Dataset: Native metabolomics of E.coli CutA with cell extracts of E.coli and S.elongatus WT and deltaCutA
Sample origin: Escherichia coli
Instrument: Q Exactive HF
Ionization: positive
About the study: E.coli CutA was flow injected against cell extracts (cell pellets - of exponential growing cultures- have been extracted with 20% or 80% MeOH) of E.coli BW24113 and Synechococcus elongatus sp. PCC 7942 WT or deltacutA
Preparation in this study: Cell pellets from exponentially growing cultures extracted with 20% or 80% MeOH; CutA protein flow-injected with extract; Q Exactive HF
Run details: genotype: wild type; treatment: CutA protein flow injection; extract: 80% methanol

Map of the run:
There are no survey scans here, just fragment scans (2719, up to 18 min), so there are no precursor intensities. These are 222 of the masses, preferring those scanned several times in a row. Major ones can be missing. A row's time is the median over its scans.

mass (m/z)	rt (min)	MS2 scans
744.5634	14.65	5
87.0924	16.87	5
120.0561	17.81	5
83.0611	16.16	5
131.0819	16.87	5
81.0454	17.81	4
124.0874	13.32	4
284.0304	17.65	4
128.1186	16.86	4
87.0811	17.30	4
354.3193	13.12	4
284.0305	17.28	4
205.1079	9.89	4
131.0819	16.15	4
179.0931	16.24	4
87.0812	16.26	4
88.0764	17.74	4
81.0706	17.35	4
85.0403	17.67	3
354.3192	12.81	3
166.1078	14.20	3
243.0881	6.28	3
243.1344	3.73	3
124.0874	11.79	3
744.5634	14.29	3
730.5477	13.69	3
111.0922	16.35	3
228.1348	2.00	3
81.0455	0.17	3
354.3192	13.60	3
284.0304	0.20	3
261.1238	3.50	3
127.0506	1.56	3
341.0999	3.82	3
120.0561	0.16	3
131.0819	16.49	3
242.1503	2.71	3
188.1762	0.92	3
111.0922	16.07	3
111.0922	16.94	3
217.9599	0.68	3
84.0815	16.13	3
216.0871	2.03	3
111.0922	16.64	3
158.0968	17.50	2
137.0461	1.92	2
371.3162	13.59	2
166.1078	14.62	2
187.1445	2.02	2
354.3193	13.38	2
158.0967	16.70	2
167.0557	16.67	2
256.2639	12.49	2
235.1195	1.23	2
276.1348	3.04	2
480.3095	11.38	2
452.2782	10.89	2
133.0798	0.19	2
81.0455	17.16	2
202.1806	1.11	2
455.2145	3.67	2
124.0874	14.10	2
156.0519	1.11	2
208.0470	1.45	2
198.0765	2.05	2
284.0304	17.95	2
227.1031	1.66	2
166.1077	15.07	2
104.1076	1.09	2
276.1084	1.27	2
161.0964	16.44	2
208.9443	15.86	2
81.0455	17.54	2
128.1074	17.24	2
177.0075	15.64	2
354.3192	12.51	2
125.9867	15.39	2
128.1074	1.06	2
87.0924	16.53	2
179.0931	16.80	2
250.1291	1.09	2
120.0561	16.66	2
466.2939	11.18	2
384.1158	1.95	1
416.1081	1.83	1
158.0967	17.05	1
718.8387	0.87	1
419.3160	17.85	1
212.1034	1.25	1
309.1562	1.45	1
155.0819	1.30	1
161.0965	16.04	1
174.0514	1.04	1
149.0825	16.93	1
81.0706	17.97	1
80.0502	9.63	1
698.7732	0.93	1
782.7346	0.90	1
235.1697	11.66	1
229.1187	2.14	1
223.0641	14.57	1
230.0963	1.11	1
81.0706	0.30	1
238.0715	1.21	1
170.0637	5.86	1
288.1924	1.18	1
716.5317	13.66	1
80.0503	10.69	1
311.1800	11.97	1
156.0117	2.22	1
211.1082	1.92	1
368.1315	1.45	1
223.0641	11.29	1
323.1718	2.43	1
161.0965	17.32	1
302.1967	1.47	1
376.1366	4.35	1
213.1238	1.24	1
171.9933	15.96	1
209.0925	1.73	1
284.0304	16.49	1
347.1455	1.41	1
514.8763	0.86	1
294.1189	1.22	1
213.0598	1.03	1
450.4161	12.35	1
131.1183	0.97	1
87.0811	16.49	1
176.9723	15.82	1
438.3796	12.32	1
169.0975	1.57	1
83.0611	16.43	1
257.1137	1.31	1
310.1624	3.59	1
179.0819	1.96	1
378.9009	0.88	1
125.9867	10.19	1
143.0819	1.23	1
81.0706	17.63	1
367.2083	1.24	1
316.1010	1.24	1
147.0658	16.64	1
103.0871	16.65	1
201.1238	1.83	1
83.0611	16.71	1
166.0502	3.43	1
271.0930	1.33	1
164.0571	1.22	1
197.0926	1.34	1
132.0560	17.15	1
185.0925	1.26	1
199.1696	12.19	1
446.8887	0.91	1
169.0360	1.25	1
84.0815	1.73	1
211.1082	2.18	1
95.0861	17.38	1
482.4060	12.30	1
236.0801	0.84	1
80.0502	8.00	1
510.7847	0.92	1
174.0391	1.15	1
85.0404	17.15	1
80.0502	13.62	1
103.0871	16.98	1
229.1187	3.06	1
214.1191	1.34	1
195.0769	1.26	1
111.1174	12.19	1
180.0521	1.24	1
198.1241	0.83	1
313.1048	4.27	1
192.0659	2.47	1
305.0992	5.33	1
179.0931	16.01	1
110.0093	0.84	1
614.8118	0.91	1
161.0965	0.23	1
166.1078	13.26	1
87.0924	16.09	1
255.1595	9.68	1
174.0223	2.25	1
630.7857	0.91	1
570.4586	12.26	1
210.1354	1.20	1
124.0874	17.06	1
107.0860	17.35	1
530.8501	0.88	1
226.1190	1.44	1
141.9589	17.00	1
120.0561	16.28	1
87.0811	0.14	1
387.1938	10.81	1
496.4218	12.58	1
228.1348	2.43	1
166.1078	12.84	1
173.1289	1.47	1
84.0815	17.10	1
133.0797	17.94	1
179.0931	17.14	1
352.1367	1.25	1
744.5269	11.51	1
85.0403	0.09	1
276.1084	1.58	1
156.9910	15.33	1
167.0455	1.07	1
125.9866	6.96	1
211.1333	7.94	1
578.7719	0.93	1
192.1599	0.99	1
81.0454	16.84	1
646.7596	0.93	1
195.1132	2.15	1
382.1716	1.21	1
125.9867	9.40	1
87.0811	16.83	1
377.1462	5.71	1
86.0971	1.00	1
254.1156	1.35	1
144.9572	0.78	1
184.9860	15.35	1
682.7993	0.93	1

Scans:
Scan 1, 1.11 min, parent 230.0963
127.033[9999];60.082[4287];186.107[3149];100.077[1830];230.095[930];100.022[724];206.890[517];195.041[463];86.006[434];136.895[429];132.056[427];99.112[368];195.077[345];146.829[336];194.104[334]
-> The precursor loses CO2 (carbon dioxide) to 186.107. Characteristic ions: 60.082 protonated trimethylamine. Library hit: Ergothioneine; C9H16N3O2S; [M]+; C[N+](C)(C)C(Cc1c[nH]c(=S)[nH]1)C(=O)O.

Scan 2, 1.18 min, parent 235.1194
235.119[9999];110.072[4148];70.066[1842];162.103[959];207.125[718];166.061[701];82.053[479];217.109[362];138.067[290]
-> Characteristic ions: 110.072 histidine immonium, 70.066 pyrrolinium (proline/pyrrolidine immonium). [M+H]+, C11H14N4O2, O=C1NC(Cc2cnc[nH]2)C(=O)N2CCCC12, Cyclo(his-pro) [level 2] No standard was run, so an isomer is possible.

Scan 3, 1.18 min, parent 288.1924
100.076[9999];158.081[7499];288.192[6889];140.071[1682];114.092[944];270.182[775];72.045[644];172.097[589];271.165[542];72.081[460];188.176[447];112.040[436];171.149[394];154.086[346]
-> Assigned ions: 158.081 C7H12NO3+, 140.071 C7H10NO2+, 114.092 C6H12NO+, 100.076 C5H10NO+. Likely N1-acetyl,N8-succinylspermidine, CC(=O)NCCCNCCCCNC(=O)CCC(=O)O (C13H25N3O4, [M+H]+).
Structure candidates for C13H25N3O4 [M+H]+, most likely first: N1-acetyl,N8-succinylspermidine, CC(=O)NCCCNCCCCNC(=O)CCC(=O)O 71% | N1-succinyl,N8-acetylspermidine, CC(=O)NCCCCNCCCNC(=O)CCC(=O)O 6% | not listed 23%

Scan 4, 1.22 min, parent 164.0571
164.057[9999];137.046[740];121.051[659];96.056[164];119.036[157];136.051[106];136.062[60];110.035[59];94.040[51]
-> Level 2: Pterin | C6H5N5O | [M+H]+ | Nc1nc(=O)c2nccnc2[nH]1

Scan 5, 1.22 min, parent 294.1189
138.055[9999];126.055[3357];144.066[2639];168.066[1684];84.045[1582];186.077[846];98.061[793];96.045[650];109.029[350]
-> C11H19NO8, seen as [M+H]+. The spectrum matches N-Acetylmuramic Acid, CC(O)=NC1C(O)OC(CO)C(O)C1OC(C)C(=O)O (MSI level 2).

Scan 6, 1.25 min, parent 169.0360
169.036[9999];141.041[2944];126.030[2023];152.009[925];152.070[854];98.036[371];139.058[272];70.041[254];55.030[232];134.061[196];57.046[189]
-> Peaks explained: 141.041 C4H5N4O2+, 126.030 C4H4N3O2+, 98.036 C3H4N3O+. Likely Uric acid, O=c1[nH]c(=O)c2[nH]c(O)nc2[nH]1 (C5H4N4O3, [M+H]+).
Structure candidates for C5H4N4O3 [M+H]+, most likely first: Uric acid, O=c1[nH]c(=O)c2[nH]c(O)nc2[nH]1 87% | 2,4-dihydro-1H-pyrazolo[4,3-d]pyrimidine-3,5,7-trione, O=c1[nH]c(=O)c2[nH][nH]c(=O)c2[nH]1 4% | not listed 9%

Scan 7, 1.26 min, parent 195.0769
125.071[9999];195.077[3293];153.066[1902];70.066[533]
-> [M+H-H2O]+ of C9H12N2O4; a weak lead is O=C(O)CC1NC(=O)C2CCCN2C1=O or something close to it.

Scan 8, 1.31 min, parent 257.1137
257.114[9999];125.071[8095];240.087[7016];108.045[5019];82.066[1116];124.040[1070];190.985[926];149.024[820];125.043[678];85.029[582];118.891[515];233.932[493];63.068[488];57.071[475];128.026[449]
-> Fragment formulas: 240.087 C11H14NO5+, 125.071 C6H9N2O+. Tentatively 1-(beta-Ribofuranosyl)-1,4-dihydronicotinamide, NC(=O)C1=CN(C2OC(CO)C(O)C2O)C=CC1 (C11H16N2O5, [M+H]+).
Structure candidates for C11H16N2O5 [M+H]+, most likely first: 1-(beta-Ribofuranosyl)-1,4-dihydronicotinamide, NC(=O)C1=CN(C2OC(CO)C(O)C2O)C=CC1 57% | NC(=O)C1=CN(C2(O)COC(CO)C2O)C=CC1 3% | not listed 40%

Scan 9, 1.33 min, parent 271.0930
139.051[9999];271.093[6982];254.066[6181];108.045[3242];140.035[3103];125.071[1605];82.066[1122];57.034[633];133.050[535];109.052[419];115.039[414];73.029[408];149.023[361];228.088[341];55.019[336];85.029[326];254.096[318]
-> Fragment formulas: 254.066 C11H12NO6+, 140.035 C6H6NO3+, 139.051 C6H7N2O2+, 108.045 C6H6NO+. Tentatively 1 Beta-ribofuranosylpyridin-4-one 3-carboxamide, NC(=O)c1cn(C2OC(CO)C(O)C2O)ccc1=O (C11H14N2O6, [M+H]+).
Structure candidates for C11H14N2O6 [M+H]+, most likely first: 1 Beta-ribofuranosylpyridin-4-one 3-carboxamide, NC(=O)c1cn(C2OC(CO)C(O)C2O)ccc1=O 50% | not listed 50%

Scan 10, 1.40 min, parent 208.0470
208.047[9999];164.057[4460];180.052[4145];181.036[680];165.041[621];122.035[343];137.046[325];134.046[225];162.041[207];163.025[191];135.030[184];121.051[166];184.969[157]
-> [M+H]+, C7H5N5O3, Nc1nc(=O)c2nc(C(=O)O)cnc2[nH]1, Pterin-6-carboxylic acid [level 2]

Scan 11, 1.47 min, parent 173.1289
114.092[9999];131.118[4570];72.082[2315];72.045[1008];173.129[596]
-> The precursor loses C2H2O (ketene) to 131.118. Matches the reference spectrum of N-(4-acetamidobutyl)acetamide. Formula C8H16N2O2, ion [M+H]+, structure CC(=O)NCCCCNC(C)=O.

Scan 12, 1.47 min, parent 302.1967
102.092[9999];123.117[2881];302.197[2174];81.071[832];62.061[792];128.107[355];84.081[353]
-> Fragments: 123.117 C9H15+, 102.092 C5H12NO+, 81.071 C6H9+. Tentatively CC1(C)CC(OC(=O)CCC(=O)O)CC(C)(C)N1CCO (C15H27NO5, [M+H]+).
Structure candidates for C15H27NO5 [M+H]+, most likely first: CC1(C)CC(OC(=O)CCC(=O)O)CC(C)(C)N1CCO 65% | CC1(C)CC(O)CC(C)(C)N1CCOC(=O)CCC(=O)O 5% | CCON1C(C)(C)CC(OC(=O)CCC(=O)O)CC1(C)C 4% | CC(O)N1C(C)(C)CC(OC(=O)CCC(=O)O)CC1(C)C 3% | not listed 23%

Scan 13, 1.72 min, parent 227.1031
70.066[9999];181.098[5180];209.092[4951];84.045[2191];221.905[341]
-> Fragment formulas: 209.092 C10H13N2O3+, 181.098 C9H13N2O2+, 70.066 C4H8N+. [M+H]+ of C10H14N2O4; a weak lead is Cyclo(Pro-Glu), O=C(O)CCC1NC(=O)C2CCCN2C1=O or something close to it.

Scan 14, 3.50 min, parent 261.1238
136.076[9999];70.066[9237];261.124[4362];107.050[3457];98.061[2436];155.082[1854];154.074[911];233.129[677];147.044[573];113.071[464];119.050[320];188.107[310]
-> cyclo(tyrosyl-prolyl), C14H16N2O3, [M+H]+, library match (level 2). SMILES O=C1C(Cc2ccc(O)cc2)N=C(O)C2CCCN12

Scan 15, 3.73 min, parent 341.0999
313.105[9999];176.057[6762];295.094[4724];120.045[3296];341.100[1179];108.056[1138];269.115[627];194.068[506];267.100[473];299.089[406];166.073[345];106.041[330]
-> Assigned product ions: 313.105 C14H13N6O3+, 295.094 C14H11N6O2+, 176.057 C7H6N5O+. Tentatively Nc1nc2ncc(CN(C=O)c3ccc(C(=O)O)cc3)nc2c(=O)[nH]1 (C15H12N6O4, [M+H]+).
Structure candidates for C15H12N6O4 [M+H]+, most likely first: Nc1nc2ncc(CN(C=O)c3ccc(C(=O)O)cc3)nc2c(=O)[nH]1 56% | Nc1nc2ncc(CNc3ccc(C(=O)C(=O)O)cc3)nc2c(=O)[nH]1 5% | not listed 39%

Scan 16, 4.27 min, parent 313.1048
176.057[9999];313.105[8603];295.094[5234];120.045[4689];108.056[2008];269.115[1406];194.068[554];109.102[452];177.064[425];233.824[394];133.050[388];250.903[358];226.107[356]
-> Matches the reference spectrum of Pteroic acid. Formula C14H12N6O3, ion [M+H]+, structure c1(NCc2cnc3[nH]c(N)nc(=O)c3n2)ccc(C(=O)O)cc1.

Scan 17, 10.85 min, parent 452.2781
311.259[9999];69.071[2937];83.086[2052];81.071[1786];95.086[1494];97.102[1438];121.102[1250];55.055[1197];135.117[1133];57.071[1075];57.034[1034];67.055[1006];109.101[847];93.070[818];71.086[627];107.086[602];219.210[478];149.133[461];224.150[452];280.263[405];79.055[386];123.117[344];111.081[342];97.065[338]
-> [M+H]+ of LPE 16:1, C21H42NO7P (rule-based lipid annotation).

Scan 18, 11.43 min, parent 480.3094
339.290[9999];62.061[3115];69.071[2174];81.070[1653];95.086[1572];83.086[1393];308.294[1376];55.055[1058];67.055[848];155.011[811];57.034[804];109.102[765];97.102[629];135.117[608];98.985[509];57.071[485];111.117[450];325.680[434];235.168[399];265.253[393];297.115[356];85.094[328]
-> Assigned product ions: 339.290 C21H39O3+, 95.086 C7H11+, 83.086 C6H11+, 81.070 C6H9+, 69.071 C5H9+, 62.061 C2H8NO+. Fragments are those of a lysophosphatidylethanolamine. Mass fits LPE 18:1, C23H46NO7P, as [M+H]+.

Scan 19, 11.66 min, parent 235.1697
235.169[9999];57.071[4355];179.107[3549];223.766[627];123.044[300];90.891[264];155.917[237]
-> Assigned ions: 179.107 C11H15O2+, 123.044 C7H7O2+, 57.071 C4H9+. Likely 3,5-Ditert-butyl-4-hydroxybenzaldehyde, CC(C)(C)c1cc(C=O)cc(C(C)(C)C)c1O (C15H22O2, [M+H]+).
Structure candidates for C15H22O2 [M+H]+, most likely first: 3,5-Ditert-butyl-4-hydroxybenzaldehyde, CC(C)(C)c1cc(C=O)cc(C(C)(C)C)c1O 88% | 3,5-Di-tert-butylsalicylaldehyde, CC(C)(C)c1cc(C=O)c(O)c(C(C)(C)C)c1 6% | not listed 6%

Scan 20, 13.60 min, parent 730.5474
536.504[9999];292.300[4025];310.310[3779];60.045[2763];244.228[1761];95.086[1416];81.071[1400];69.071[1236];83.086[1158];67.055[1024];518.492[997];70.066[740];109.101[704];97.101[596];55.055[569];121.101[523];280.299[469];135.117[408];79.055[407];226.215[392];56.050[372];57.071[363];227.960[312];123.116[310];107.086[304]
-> [M+H]+ of C40H75NO10; a weak lead is CCCCCCC=CCCCCCCCCCC(O)C(COC1OC(C(=O)O)C(O)C(O)C1O)NC(=O)C(O)CCCCCCCCCCCC or something close to it.

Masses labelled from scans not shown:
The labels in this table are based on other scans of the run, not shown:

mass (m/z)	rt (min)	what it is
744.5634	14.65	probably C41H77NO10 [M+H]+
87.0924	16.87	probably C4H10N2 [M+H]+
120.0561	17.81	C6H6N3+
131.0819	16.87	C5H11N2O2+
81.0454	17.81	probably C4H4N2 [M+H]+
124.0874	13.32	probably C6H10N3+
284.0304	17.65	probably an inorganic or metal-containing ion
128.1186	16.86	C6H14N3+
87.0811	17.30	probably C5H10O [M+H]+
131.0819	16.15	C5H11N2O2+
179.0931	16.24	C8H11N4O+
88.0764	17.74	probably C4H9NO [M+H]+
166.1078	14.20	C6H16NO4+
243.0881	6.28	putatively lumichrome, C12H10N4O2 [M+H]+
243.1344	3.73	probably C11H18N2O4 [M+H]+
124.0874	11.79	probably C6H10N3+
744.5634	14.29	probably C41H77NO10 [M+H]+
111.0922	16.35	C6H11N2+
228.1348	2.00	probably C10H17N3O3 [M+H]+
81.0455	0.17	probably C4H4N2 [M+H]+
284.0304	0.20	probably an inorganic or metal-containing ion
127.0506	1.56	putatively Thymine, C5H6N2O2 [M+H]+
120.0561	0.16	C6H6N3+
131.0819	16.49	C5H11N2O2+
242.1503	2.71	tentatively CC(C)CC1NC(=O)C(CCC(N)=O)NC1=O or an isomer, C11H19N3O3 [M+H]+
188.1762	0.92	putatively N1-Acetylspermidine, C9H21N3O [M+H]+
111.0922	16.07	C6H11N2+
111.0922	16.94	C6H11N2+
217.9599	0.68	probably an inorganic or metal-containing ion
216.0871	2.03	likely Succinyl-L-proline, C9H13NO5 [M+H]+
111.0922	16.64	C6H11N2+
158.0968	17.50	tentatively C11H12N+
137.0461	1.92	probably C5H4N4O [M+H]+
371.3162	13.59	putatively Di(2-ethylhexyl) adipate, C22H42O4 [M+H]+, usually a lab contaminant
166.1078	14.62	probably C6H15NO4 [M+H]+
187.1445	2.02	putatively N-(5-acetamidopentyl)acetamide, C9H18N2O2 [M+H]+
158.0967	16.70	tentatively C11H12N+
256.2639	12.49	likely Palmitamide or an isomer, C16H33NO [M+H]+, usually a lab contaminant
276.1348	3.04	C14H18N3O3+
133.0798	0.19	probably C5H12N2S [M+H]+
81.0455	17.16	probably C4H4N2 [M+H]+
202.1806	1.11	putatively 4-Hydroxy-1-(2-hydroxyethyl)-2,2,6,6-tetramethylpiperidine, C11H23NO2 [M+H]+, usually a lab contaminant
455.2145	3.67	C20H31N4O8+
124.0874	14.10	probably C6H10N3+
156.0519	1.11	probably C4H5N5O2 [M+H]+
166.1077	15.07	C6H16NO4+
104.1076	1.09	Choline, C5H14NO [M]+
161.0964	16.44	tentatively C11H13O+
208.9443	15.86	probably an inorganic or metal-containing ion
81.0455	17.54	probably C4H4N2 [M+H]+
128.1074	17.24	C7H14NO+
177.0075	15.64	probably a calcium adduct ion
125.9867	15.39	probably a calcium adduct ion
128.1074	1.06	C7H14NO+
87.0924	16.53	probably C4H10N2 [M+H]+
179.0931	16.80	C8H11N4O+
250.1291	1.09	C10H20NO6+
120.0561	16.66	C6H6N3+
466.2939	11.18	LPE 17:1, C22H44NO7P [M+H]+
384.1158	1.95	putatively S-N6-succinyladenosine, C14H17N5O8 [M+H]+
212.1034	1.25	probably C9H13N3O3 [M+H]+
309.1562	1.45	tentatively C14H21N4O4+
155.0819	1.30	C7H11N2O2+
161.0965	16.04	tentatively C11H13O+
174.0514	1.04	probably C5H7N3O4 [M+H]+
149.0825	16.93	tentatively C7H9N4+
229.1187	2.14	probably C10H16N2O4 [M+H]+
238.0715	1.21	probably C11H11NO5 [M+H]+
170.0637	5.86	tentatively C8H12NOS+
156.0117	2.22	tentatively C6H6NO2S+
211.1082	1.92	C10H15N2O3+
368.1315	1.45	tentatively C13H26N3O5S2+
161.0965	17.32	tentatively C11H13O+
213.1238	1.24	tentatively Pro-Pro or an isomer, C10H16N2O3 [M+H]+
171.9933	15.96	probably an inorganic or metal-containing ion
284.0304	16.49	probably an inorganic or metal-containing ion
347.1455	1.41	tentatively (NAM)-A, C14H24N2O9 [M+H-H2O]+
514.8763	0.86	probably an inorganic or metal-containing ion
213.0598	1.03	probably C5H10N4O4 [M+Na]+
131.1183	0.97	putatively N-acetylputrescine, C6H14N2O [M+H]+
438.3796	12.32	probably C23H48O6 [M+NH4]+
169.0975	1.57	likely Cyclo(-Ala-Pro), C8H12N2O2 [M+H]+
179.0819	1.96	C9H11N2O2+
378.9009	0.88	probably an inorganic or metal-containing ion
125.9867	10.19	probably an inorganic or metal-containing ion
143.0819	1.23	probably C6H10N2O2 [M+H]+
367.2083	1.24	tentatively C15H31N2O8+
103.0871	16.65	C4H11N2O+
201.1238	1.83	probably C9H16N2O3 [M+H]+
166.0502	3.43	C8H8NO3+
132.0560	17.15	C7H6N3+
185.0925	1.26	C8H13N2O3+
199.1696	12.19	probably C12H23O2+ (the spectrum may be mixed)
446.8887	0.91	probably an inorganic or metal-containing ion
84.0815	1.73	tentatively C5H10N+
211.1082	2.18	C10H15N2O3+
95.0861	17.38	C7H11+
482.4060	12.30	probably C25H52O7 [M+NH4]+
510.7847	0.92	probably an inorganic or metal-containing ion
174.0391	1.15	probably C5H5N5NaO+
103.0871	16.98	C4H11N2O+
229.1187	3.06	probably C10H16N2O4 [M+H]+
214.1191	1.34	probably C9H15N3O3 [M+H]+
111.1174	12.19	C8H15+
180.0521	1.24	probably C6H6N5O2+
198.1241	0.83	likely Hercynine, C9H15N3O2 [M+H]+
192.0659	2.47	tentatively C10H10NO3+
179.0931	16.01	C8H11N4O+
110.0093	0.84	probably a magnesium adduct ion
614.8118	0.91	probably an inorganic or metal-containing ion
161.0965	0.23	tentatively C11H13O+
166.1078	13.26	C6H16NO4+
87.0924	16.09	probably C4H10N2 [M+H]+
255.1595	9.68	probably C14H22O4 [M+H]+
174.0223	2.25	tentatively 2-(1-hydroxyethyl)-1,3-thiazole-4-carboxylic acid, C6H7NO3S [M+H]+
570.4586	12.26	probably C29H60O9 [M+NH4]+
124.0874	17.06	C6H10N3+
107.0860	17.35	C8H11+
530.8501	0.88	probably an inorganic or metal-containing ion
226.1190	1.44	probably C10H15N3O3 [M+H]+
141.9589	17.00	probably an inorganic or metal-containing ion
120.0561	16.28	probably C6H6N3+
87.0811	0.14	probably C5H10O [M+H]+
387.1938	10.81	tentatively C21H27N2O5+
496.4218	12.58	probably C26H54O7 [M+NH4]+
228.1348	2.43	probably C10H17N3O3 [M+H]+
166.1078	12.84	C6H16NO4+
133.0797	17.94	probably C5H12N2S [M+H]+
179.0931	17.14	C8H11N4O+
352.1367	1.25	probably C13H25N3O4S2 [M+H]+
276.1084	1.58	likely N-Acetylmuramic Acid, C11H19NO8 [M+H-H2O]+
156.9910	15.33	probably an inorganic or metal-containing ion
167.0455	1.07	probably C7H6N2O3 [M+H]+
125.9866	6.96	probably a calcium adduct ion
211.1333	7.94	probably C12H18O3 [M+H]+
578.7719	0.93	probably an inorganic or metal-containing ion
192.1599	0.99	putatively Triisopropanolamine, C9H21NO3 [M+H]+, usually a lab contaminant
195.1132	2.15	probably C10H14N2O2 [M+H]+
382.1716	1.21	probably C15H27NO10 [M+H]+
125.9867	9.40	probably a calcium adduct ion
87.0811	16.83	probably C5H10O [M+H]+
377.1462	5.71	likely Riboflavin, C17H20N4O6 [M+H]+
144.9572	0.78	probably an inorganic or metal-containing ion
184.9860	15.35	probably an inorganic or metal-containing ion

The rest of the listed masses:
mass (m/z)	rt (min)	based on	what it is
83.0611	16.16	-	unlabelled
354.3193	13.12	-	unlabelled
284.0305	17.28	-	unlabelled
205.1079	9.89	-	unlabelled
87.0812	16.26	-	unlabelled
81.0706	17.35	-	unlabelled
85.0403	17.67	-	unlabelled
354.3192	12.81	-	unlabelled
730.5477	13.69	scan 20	tentatively CCCCCCC=CCCCCCCCCCC(O)C(COC1OC(C(=O)O)C(O)C(O)C1O)NC(=O)C(O)CCCCCCCCCCCC or an isomer, C40H75NO10 [M+H]+
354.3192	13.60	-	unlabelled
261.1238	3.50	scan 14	putatively cyclo(tyrosyl-prolyl), C14H16N2O3 [M+H]+
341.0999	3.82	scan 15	tentatively Nc1nc2ncc(CN(C=O)c3ccc(C(=O)O)cc3)nc2c(=O)[nH]1, C15H12N6O4 [M+H]+
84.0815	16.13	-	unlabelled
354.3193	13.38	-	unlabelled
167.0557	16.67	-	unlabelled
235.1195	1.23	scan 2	putatively Cyclo(his-pro), C11H14N4O2 [M+H]+
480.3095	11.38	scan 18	LPE 18:1, C23H46NO7P [M+H]+
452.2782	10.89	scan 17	LPE 16:1, C21H42NO7P [M+H]+
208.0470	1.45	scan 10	putatively Pterin-6-carboxylic acid, C7H5N5O3 [M+H]+
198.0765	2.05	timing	probably [M+H-H2O]+ of the molecule that gives 216.0871 (likely Succinyl-L-proline)
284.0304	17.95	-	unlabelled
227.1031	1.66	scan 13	tentatively Cyclo(Pro-Glu) or an isomer, C10H14N2O4 [M+H]+
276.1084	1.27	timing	probably [M+H-H2O]+ of the molecule that gives 294.1189 (putatively N-Acetylmuramic Acid)
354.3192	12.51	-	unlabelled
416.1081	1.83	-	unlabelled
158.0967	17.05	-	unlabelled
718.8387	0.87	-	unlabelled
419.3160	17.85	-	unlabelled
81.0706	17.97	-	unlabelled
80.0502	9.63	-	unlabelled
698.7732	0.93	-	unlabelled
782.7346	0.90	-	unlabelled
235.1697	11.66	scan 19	likely 3,5-Ditert-butyl-4-hydroxybenzaldehyde, C15H22O2 [M+H]+, usually a lab contaminant
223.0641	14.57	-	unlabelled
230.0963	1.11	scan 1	putatively Ergothioneine, C9H16N3O2S [M]+
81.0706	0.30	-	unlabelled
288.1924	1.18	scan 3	likely N1-acetyl,N8-succinylspermidine, C13H25N3O4 [M+H]+
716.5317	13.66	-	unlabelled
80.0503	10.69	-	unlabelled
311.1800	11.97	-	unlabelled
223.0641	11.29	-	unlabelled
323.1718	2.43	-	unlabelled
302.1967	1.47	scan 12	tentatively CC1(C)CC(OC(=O)CCC(=O)O)CC(C)(C)N1CCO, C15H27NO5 [M+H]+, usually a lab contaminant
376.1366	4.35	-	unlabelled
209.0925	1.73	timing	probably [M+H-H2O]+ of the molecule that gives 227.1031 (tentatively Cyclo(Pro-Glu) or an isomer)
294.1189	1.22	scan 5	putatively N-Acetylmuramic Acid, C11H19NO8 [M+H]+
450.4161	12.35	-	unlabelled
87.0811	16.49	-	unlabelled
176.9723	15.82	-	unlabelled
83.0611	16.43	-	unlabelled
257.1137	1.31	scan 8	tentatively 1-(beta-Ribofuranosyl)-1,4-dihydronicotinamide, C11H16N2O5 [M+H]+
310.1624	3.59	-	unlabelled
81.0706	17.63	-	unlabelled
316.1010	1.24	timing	probably [M+Na]+ of the molecule that gives 294.1189 (putatively N-Acetylmuramic Acid)
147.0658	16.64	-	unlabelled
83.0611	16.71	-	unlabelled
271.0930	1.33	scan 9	tentatively 1 Beta-ribofuranosylpyridin-4-one 3-carboxamide, C11H14N2O6 [M+H]+
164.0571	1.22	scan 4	putatively Pterin, C6H5N5O [M+H]+
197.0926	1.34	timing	probably [M+H-NH3]+ of the molecule that gives 214.1191 (C9H15N3O3)
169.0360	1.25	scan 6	likely Uric acid, C5H4N4O3 [M+H]+
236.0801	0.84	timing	probably [M+K]+ of the molecule that gives 198.1241 (likely Hercynine)
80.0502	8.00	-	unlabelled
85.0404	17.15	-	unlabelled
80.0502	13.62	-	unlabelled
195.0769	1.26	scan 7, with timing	tentatively O=C(O)CC1NC(=O)C2CCCN2C1=O or an isomer, C9H12N2O4 [M+H-H2O]+, though it may just be [M+H-NH3]+ of the molecule that gives 212.1034 (C9H13N3O3)
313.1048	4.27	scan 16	putatively Pteroic acid, C14H12N6O3 [M+H]+
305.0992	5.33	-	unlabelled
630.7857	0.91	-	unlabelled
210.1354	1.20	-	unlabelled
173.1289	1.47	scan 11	putatively N-(4-acetamidobutyl)acetamide, C8H16N2O2 [M+H]+
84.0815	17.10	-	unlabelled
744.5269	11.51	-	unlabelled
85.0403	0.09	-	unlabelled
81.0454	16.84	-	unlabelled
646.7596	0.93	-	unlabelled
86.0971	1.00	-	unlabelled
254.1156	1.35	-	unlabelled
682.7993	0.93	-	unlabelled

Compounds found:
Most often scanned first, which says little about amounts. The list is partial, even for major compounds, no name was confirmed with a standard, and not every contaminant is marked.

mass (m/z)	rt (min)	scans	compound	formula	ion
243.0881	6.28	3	putatively lumichrome	C12H10N4O2	[M+H]+
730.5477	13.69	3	tentatively CCCCCCC=CCCCCCCCCCC(O)C(COC1OC(C(=O)O)C(O)C(O)C1O)NC(=O)C(O)CCCCCCCCCCCC or an isomer	C40H75NO10	[M+H]+
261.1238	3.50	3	putatively cyclo(tyrosyl-prolyl)	C14H16N2O3	[M+H]+
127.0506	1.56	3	putatively Thymine	C5H6N2O2	[M+H]+
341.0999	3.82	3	tentatively Nc1nc2ncc(CN(C=O)c3ccc(C(=O)O)cc3)nc2c(=O)[nH]1	C15H12N6O4	[M+H]+
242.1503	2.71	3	tentatively CC(C)CC1NC(=O)C(CCC(N)=O)NC1=O or an isomer	C11H19N3O3	[M+H]+
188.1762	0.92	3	putatively N1-Acetylspermidine	C9H21N3O	[M+H]+
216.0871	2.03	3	likely Succinyl-L-proline	C9H13NO5	[M+H]+
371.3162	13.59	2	putatively Di(2-ethylhexyl) adipate, usually a lab contaminant	C22H42O4	[M+H]+
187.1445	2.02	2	putatively N-(5-acetamidopentyl)acetamide	C9H18N2O2	[M+H]+
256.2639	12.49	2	likely Palmitamide or an isomer, usually a lab contaminant	C16H33NO	[M+H]+
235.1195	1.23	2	putatively Cyclo(his-pro)	C11H14N4O2	[M+H]+
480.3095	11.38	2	LPE 18:1	C23H46NO7P	[M+H]+
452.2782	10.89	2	LPE 16:1	C21H42NO7P	[M+H]+
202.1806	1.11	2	putatively 4-Hydroxy-1-(2-hydroxyethyl)-2,2,6,6-tetramethylpiperidine, usually a lab contaminant	C11H23NO2	[M+H]+
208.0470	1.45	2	putatively Pterin-6-carboxylic acid	C7H5N5O3	[M+H]+
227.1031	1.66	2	tentatively Cyclo(Pro-Glu) or an isomer	C10H14N2O4	[M+H]+
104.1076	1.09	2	Choline	C5H14NO	[M]+
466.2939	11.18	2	LPE 17:1	C22H44NO7P	[M+H]+
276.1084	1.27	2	putatively N-Acetylmuramic Acid	C11H19NO8	probably [M+H-H2O]+
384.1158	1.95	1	putatively S-N6-succinyladenosine	C14H17N5O8	[M+H]+
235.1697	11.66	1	likely 3,5-Ditert-butyl-4-hydroxybenzaldehyde, usually a lab contaminant	C15H22O2	[M+H]+
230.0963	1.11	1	putatively Ergothioneine	C9H16N3O2S	[M]+
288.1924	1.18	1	likely N1-acetyl,N8-succinylspermidine	C13H25N3O4	[M+H]+
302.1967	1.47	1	tentatively CC1(C)CC(OC(=O)CCC(=O)O)CC(C)(C)N1CCO, usually a lab contaminant	C15H27NO5	[M+H]+
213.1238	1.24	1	tentatively Pro-Pro or an isomer	C10H16N2O3	[M+H]+
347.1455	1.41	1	tentatively (NAM)-A	C14H24N2O9	[M+H-H2O]+
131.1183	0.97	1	putatively N-acetylputrescine	C6H14N2O	[M+H]+
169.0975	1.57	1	likely Cyclo(-Ala-Pro)	C8H12N2O2	[M+H]+
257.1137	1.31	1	tentatively 1-(beta-Ribofuranosyl)-1,4-dihydronicotinamide	C11H16N2O5	[M+H]+
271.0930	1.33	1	tentatively 1 Beta-ribofuranosylpyridin-4-one 3-carboxamide	C11H14N2O6	[M+H]+
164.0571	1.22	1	putatively Pterin	C6H5N5O	[M+H]+
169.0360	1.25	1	likely Uric acid	C5H4N4O3	[M+H]+
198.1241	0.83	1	likely Hercynine	C9H15N3O2	[M+H]+
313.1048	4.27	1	putatively Pteroic acid	C14H12N6O3	[M+H]+
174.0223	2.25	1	tentatively 2-(1-hydroxyethyl)-1,3-thiazole-4-carboxylic acid	C6H7NO3S	[M+H]+
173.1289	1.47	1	putatively N-(4-acetamidobutyl)acetamide	C8H16N2O2	[M+H]+
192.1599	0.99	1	putatively Triisopropanolamine, usually a lab contaminant	C9H21NO3	[M+H]+
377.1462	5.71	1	likely Riboflavin	C17H20N4O6	[M+H]+